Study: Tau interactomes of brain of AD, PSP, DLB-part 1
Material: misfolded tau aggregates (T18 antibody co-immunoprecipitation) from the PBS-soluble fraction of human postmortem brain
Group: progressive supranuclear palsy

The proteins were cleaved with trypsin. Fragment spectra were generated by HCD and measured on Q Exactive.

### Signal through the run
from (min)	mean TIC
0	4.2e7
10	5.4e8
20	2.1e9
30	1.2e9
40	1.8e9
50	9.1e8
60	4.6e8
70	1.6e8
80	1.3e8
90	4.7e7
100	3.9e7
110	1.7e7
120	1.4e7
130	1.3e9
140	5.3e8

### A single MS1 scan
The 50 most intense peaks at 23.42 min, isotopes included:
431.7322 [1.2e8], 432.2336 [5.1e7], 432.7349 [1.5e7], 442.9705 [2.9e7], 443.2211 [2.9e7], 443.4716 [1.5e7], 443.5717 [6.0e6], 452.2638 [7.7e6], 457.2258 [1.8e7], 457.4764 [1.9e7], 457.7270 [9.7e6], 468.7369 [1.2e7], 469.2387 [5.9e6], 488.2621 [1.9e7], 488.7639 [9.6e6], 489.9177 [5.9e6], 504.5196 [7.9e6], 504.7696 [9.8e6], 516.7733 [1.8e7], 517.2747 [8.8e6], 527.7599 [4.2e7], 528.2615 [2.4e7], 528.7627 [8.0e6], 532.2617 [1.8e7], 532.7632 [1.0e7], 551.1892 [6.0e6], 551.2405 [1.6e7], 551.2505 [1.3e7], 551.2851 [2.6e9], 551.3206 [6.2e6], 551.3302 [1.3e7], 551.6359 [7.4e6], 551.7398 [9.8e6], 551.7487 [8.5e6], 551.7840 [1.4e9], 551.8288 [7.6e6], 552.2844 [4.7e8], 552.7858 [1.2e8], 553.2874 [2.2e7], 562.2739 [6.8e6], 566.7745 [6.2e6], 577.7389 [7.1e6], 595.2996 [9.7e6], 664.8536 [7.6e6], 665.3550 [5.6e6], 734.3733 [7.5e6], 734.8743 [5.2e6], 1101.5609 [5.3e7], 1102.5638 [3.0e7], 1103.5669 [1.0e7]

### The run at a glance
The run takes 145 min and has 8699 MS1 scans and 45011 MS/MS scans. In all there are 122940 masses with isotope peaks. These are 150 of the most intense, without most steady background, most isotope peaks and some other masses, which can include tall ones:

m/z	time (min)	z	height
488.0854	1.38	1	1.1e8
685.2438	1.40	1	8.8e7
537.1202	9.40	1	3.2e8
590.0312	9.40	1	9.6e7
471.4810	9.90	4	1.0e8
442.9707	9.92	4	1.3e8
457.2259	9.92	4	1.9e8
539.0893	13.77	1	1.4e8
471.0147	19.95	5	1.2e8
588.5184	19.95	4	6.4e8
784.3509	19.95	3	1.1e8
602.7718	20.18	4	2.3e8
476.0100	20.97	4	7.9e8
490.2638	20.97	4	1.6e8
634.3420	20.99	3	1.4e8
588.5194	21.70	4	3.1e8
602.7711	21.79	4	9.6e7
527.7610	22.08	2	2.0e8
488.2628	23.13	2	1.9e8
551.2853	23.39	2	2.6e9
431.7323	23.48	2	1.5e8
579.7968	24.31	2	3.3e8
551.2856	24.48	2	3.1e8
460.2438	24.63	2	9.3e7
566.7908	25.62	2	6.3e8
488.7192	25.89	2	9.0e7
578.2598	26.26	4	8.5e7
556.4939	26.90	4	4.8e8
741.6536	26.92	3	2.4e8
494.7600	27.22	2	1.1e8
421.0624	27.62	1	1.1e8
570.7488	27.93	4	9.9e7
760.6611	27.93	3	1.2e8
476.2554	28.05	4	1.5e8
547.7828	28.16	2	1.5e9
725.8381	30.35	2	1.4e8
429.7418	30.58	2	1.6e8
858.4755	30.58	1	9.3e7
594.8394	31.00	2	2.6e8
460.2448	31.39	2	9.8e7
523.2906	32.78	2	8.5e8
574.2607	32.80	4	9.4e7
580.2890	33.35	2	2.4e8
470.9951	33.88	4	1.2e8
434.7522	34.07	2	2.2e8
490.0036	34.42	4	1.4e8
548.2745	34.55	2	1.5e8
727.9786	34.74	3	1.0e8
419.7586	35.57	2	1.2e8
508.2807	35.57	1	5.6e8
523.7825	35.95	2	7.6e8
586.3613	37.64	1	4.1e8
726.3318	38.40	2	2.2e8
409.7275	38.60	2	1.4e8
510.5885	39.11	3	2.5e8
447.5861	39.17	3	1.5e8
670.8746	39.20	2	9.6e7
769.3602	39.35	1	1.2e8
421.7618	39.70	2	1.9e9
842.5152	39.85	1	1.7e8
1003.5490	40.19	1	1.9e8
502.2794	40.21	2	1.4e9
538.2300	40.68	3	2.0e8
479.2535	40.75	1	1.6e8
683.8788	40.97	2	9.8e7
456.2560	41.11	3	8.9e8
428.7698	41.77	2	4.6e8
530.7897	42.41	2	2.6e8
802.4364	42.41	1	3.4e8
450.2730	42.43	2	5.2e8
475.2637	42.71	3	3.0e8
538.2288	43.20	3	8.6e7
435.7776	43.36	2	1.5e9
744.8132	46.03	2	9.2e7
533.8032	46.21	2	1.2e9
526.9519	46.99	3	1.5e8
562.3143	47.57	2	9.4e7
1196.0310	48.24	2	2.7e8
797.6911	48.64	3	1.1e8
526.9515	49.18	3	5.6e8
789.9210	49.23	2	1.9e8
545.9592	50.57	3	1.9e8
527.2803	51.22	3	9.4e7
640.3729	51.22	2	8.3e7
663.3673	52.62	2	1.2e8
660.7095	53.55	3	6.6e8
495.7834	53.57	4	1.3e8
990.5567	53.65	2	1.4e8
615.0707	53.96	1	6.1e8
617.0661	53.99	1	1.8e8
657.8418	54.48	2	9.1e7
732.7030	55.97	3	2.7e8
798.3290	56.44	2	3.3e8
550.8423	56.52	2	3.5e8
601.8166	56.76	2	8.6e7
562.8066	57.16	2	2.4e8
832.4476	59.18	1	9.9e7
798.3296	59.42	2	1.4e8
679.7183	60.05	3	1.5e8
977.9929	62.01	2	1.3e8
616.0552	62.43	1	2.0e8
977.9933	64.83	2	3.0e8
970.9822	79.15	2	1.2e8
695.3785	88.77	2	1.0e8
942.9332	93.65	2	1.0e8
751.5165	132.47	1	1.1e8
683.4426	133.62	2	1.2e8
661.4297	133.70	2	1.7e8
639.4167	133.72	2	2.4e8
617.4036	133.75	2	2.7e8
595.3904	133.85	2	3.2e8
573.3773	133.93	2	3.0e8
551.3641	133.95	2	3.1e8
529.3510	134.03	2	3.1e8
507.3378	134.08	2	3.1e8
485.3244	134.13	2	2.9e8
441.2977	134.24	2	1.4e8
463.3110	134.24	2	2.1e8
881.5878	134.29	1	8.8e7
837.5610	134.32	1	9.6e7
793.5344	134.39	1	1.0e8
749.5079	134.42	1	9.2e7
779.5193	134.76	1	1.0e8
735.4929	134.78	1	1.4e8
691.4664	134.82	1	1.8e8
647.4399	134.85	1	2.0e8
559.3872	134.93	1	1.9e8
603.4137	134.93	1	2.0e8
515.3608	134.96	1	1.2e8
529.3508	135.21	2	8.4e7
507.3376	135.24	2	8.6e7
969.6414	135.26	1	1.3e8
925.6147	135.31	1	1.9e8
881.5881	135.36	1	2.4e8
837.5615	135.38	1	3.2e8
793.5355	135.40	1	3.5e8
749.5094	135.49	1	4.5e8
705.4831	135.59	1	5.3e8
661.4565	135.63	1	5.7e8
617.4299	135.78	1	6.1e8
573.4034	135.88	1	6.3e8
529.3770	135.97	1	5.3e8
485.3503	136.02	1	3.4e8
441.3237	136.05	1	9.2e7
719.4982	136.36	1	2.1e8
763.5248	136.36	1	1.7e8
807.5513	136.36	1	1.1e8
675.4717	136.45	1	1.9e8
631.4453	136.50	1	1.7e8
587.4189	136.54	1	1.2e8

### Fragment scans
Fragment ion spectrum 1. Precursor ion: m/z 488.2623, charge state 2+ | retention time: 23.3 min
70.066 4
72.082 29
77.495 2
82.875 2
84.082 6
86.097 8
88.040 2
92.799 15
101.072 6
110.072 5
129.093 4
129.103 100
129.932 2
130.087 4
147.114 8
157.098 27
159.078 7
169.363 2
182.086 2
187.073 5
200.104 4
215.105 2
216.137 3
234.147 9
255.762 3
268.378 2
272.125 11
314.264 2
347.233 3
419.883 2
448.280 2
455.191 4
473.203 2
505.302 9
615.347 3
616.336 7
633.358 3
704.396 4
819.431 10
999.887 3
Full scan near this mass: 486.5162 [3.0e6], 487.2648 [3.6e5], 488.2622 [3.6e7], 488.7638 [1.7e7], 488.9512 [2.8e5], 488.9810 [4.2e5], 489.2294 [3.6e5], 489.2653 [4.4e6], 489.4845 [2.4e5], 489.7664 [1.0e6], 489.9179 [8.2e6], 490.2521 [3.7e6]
Best hit: GVDAQGTLSK
Assignment confidence: 0.99
From: Myelin basic protein (MBP, P02686)
Peak assignments: 72.08 [imm(V)], 84.08 [imm(K-NH3)], 86.10 [imm(L/I)], 88.04 [imm(D)], 101.07 [imm(Q)], 129.10 [a2], 130.09 [y1-NH3], 147.11 [y1], 157.10 [b2], 159.08 [int. GT], 187.07 [int. DA], 200.10 [int. AQ], 215.11 [int. VD], 216.14 [y2-H2O], 234.15 [y2], 272.13 [b3], 347.23 [y3], 448.28 [y4], 505.30 [y5], 615.35 [y6-H2O], 616.34 [y6-NH3], 633.36 [y6], 704.40 [y7], 819.43 [y8]

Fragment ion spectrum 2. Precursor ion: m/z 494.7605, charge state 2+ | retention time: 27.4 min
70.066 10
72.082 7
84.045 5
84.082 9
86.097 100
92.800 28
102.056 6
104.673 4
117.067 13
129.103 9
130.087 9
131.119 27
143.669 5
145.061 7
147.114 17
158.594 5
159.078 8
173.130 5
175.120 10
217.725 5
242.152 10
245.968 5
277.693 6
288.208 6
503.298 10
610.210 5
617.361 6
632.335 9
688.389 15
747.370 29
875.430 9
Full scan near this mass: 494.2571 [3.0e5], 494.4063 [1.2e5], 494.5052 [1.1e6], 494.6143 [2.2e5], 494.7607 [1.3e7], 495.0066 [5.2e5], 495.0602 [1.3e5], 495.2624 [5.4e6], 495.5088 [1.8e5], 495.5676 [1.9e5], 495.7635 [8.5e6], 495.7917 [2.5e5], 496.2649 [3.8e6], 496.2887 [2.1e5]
Best hit: LQDETNLR
Assignment confidence: 0.99
From: Glial fibrillary acidic protein (GFAP, P14136)
Peak assignments: 84.05 [imm(E-H2O)], 86.10 [imm(L/I)], 102.06 [imm(E)], 175.12 [y1], 242.15 [b2], 288.21 [y2], 503.30 [y4], 632.34 [y5], 747.37 [y6], 875.43 [y7]

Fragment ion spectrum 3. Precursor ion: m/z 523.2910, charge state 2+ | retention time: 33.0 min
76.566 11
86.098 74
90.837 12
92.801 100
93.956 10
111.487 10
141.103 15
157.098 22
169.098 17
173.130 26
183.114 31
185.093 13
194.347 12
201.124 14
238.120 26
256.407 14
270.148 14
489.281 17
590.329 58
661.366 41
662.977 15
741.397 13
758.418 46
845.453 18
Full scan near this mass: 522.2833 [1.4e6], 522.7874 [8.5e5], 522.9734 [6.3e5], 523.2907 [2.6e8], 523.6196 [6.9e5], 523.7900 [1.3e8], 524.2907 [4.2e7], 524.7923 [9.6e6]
Best hit: LSSPATLNSR
Assignment confidence: 0.99
From: Trypsin (P00761, Sus scrofa), a common contaminant
Peak assignments: 86.10 [imm(L/I)], 141.10 [int. PA-CO], 157.10 [int. SP-CO], 169.10 [int. PA], 173.13 [a2], 183.11 [b2-H2O], 185.09 [int. SP], 201.12 [b2], 270.15 [b3-H2O], 489.28 [y4], 590.33 [y5], 661.37 [y6], 741.40 [y7-NH3], 758.42 [y7], 845.45 [y8]

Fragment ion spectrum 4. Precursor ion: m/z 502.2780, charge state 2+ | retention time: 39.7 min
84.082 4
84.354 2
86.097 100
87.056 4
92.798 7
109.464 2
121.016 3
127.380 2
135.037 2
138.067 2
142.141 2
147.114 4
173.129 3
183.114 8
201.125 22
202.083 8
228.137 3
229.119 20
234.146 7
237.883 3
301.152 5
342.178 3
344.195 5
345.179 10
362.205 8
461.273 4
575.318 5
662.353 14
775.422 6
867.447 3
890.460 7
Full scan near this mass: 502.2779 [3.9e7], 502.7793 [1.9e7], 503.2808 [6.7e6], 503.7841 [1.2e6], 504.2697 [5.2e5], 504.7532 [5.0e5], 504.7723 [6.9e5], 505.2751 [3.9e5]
Best hit: LDLSNVQSK
Assignment confidence: 0.99
From: Microtubule-associated protein tau (MAPT, P10636)
Peak assignments: 84.08 [imm(K-NH3)], 86.10 [imm(L/I)], 87.06 [imm(N)], 147.11 [y1], 201.13 [a2], 202.08 [int. SN], 228.14 [int. VQ], 229.12 [b2], 234.15 [y2], 301.15 [int. SNV], 342.18 [int. NVQ], 344.20 [y3-H2O], 345.18 [y3-NH3], 362.21 [y3], 461.27 [y4], 575.32 [y5], 662.35 [y6], 890.46 [y8]

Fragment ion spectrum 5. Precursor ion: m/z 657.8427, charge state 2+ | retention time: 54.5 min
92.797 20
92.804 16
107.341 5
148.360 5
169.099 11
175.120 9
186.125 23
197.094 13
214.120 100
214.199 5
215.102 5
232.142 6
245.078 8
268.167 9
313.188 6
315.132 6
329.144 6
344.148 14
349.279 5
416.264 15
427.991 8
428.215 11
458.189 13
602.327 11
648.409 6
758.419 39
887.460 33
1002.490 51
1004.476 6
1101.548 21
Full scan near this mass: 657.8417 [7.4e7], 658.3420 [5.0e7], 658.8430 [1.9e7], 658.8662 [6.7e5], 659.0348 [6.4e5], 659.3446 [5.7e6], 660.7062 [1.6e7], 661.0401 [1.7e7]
Best hit: VNVDEVGGEALGR
Assignment confidence: 0.99
From: Hemoglobin subunit beta (HBB, P68871) (or a close relative)
Peak assignments: 175.12 [y1], 186.13 [a2], 197.09 [b2-NH3], 214.12 [b2], 215.10 [int. VD], 232.14 [y2], 245.08 [int. DE], 313.19 [b3], 315.13 [int. GGEA], 344.15 [int. VDE], 416.26 [y4], 428.22 [b4], 458.19 [int. NVDE], 602.33 [y6], 758.42 [y8], 887.46 [y9], 1002.49 [y10], 1101.55 [y11]

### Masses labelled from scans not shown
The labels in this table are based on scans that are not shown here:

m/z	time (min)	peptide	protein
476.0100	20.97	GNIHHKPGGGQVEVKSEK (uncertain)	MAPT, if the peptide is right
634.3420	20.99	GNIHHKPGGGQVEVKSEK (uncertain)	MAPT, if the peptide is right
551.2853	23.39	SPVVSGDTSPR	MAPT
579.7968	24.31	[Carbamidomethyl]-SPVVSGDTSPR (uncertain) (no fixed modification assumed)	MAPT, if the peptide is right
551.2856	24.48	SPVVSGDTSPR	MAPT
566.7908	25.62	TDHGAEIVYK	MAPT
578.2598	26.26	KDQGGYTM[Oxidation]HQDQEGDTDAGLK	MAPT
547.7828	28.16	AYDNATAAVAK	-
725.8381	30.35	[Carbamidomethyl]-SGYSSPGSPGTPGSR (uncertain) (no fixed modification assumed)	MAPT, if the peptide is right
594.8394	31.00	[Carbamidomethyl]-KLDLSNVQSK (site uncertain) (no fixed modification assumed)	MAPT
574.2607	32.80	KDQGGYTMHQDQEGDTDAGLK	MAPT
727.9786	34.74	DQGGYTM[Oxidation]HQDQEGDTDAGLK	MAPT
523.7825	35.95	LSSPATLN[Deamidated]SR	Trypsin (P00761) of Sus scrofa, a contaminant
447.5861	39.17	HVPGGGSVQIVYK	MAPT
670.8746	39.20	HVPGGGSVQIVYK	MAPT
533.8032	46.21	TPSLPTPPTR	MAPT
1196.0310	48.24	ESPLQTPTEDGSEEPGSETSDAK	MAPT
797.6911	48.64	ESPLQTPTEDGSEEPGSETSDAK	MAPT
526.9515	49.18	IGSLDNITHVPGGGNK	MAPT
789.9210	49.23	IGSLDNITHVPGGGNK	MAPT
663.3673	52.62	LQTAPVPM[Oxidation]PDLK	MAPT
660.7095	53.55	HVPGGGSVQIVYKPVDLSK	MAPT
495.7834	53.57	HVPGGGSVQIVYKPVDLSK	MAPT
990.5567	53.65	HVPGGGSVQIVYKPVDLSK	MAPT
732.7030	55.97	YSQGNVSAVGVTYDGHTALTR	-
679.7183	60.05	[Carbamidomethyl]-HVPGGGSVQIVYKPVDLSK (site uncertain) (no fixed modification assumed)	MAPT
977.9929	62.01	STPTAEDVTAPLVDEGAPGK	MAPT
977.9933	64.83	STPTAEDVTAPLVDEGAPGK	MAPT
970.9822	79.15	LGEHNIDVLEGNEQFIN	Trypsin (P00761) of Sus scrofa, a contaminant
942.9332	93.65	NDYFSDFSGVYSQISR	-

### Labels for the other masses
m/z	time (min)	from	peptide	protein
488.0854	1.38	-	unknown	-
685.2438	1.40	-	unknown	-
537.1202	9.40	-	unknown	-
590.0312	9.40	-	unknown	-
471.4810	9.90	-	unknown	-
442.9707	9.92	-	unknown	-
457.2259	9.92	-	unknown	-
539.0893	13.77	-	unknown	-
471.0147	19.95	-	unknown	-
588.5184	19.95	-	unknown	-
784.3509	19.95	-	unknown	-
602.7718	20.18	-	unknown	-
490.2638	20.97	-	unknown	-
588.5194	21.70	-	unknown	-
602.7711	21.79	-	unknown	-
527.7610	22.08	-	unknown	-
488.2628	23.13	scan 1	GVDAQGTLSK	MBP
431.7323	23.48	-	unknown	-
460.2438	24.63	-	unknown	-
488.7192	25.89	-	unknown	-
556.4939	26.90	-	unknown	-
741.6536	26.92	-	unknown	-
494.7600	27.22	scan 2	LQDETNLR	GFAP
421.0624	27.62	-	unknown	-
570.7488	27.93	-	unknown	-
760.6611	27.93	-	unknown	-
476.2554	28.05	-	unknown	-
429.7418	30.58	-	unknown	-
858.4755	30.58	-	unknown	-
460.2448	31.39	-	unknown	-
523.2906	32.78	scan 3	LSSPATLNSR	Trypsin (P00761) of Sus scrofa, a contaminant
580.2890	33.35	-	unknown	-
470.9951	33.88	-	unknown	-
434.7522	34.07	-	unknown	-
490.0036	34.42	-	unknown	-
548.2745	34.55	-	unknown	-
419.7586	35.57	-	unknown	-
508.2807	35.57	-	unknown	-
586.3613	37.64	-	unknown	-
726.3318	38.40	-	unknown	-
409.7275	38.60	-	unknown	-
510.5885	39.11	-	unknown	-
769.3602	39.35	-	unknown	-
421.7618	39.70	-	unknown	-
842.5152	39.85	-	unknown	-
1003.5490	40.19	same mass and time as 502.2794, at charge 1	LDLSNVQSK	MAPT
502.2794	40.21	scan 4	LDLSNVQSK	MAPT
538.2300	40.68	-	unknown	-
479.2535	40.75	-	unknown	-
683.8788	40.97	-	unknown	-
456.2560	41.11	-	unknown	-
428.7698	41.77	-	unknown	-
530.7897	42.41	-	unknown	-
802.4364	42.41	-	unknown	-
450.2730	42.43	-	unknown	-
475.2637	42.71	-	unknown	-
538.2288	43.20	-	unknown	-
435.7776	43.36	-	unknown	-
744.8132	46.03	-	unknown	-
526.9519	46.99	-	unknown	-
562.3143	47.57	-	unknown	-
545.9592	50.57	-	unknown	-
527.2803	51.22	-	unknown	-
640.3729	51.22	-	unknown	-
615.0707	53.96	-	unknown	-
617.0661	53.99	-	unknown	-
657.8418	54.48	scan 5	VNVDEVGGEALGR	HBB (or a close relative)
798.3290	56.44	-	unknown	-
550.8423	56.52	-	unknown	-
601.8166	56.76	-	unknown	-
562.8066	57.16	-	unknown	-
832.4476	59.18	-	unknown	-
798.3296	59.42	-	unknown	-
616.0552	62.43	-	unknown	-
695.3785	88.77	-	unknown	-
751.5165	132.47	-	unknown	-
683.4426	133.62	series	probably a PEG-type polymer or detergent, one of a series with steps of C2H4O	-
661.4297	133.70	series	probably a PEG-type polymer or detergent, one of a series with steps of C2H4O	-
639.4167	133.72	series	probably a PEG-type polymer or detergent, one of a series with steps of C2H4O	-
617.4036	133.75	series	probably a PEG-type polymer or detergent, one of a series with steps of C2H4O	-
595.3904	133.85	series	probably a PEG-type polymer or detergent, one of a series with steps of C2H4O	-
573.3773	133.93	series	probably a PEG-type polymer or detergent, one of a series with steps of C2H4O	-
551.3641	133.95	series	probably a PEG-type polymer or detergent, one of a series with steps of C2H4O	-
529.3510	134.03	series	probably a PEG-type polymer or detergent, one of a series with steps of C2H4O	-
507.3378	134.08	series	probably a PEG-type polymer or detergent, one of a series with steps of C2H4O	-
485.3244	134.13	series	probably a PEG-type polymer or detergent, one of a series with steps of C2H4O	-
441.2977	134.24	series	probably a PEG-type polymer or detergent, one of a series with steps of C2H4O	-
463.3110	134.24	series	probably a PEG-type polymer or detergent, one of a series with steps of C2H4O	-
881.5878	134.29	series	probably a PEG-type polymer or detergent, one of a series with steps of C2H4O	-
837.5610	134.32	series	probably a PEG-type polymer or detergent, one of a series with steps of C2H4O	-
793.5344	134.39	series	probably a PEG-type polymer or detergent, one of a series with steps of C2H4O	-
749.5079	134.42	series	probably a PEG-type polymer or detergent, one of a series with steps of C2H4O	-
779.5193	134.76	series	probably a PEG-type polymer or detergent, one of a series with steps of C2H4O	-
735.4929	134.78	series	probably a PEG-type polymer or detergent, one of a series with steps of C2H4O	-
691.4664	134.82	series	probably a PEG-type polymer or detergent, one of a series with steps of C2H4O	-
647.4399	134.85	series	probably a PEG-type polymer or detergent, one of a series with steps of C2H4O	-
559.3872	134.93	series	probably a PEG-type polymer or detergent, one of a series with steps of C2H4O	-
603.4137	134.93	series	probably a PEG-type polymer or detergent, one of a series with steps of C2H4O	-
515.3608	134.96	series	probably a PEG-type polymer or detergent, one of a series with steps of C2H4O	-
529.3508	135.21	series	probably a PEG-type polymer or detergent, one of a series with steps of C2H4O	-
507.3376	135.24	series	probably a PEG-type polymer or detergent, one of a series with steps of C2H4O	-
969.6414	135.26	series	probably a PEG-type polymer or detergent, one of a series with steps of C2H4O	-
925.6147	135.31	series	probably a PEG-type polymer or detergent, one of a series with steps of C2H4O	-
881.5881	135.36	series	probably a PEG-type polymer or detergent, one of a series with steps of C2H4O	-
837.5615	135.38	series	probably a PEG-type polymer or detergent, one of a series with steps of C2H4O	-
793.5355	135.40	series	probably a PEG-type polymer or detergent, one of a series with steps of C2H4O	-
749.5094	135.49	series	probably a PEG-type polymer or detergent, one of a series with steps of C2H4O	-
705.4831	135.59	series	probably a PEG-type polymer or detergent, one of a series with steps of C2H4O	-
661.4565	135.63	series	probably a PEG-type polymer or detergent, one of a series with steps of C2H4O	-
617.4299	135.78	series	probably a PEG-type polymer or detergent, one of a series with steps of C2H4O	-
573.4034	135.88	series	probably a PEG-type polymer or detergent, one of a series with steps of C2H4O	-
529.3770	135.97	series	probably a PEG-type polymer or detergent, one of a series with steps of C2H4O	-
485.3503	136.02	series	probably a PEG-type polymer or detergent, one of a series with steps of C2H4O	-
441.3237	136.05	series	probably a PEG-type polymer or detergent, one of a series with steps of C2H4O	-
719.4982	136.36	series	probably a PEG-type polymer or detergent, one of a series with steps of C2H4O	-
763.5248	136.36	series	probably a PEG-type polymer or detergent, one of a series with steps of C2H4O	-
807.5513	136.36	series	probably a PEG-type polymer or detergent, one of a series with steps of C2H4O	-
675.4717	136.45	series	probably a PEG-type polymer or detergent, one of a series with steps of C2H4O	-
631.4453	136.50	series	probably a PEG-type polymer or detergent, one of a series with steps of C2H4O	-
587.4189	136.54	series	probably a PEG-type polymer or detergent, one of a series with steps of C2H4O	-

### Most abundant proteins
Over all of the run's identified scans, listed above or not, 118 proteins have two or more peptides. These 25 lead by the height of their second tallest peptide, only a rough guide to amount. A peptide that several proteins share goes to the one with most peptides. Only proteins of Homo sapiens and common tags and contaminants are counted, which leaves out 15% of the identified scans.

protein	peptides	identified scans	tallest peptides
Microtubule-associated protein tau (MAPT, P10636)	114	871	2.6e9 1.7e9 1.4e9
Trypsin (P00761, Sus scrofa), a common contaminant	12	83	8.5e8 1.2e8 5.4e7
Glial fibrillary acidic protein (GFAP, P14136)	14	37	1.1e8 7.5e7 4.4e7
Keratin, type II cytoskeletal 1 (KRT1, P04264), a common contaminant	21	48	6.2e7 4.7e7 4.7e7
Actin, cytoplasmic 2 (ACTG1, P63261) (or a close relative)	12	27	6.5e7 4.3e7 3.4e7
Keratin, type I cytoskeletal 10 (KRT10, P13645), a common contaminant	17	37	5.0e7 2.6e7 2.2e7
Hemoglobin subunit beta (HBB, P68871)	7	31	9.1e7 2.1e7 2.1e7
Myelin basic protein (MBP, P02686)	4	17	1.9e8 2.0e7 8.3e6
Keratin, type I cytoskeletal 9 (KRT9, P35527), a common contaminant	13	27	2.1e7 1.9e7 1.1e7
Keratin, type II cytoskeletal 2 epidermal (KRT2, P35908), a common contaminant	15	25	1.8e7 1.7e7 1.1e7
Glyceraldehyde-3-phosphate dehydrogenase (GAPDH, P04406)	6	20	7.7e7 1.1e7 4.2e6
Beta-synuclein (SNCB, Q16143)	4	7	2.0e7 1.1e7 1.0e6
Ketimine reductase mu-crystallin (CRYM, Q14894)	5	9	1.1e7 1.0e7 2.4e6
Triosephosphate isomerase (TPI1, P60174)	4	10	1.3e7 8.4e6 2.3e6
Fructose-bisphosphate aldolase A (ALDOA, P04075)	7	10	9.2e6 6.9e6 6.7e6
Protein-L-isoaspartate(D-aspartate) O-methyltransferase (PCMT1, P22061)	6	9	5.3e6 5.2e6 4.8e6
Alpha-synuclein (SNCA, P37840)	3	10	6.8e6 4.8e6 4.7e6
Glutamate dehydrogenase 1, mitochondrial (GLUD1, P00367)	7	9	5.1e6 4.7e6 3.4e6
Heat shock cognate 71 kDa protein (HSPA8, P11142)	10	18	9.5e6 4.5e6 3.5e6
Brain acid soluble protein 1 (BASP1, P80723)	9	20	4.7e6 4.4e6 3.3e6
Cofilin-1 (CFL1, P23528)	3	5	8.4e6 4.4e6 2.6e5
Dihydropyrimidinase-related protein 2 (DPYSL2, Q16555)	6	14	2.3e7 3.8e6 1.0e6
60 kDa heat shock protein, mitochondrial (HSPD1, P10809)	7	12	7.7e6 3.5e6 1.4e6
Albumin (ALB, P02768)	4	8	5.7e6 3.5e6 8.2e5
Neuronal-specific septin-3 (SEPTIN3, Q9UH03)	3	3	3.5e6 3.5e6 1.3e6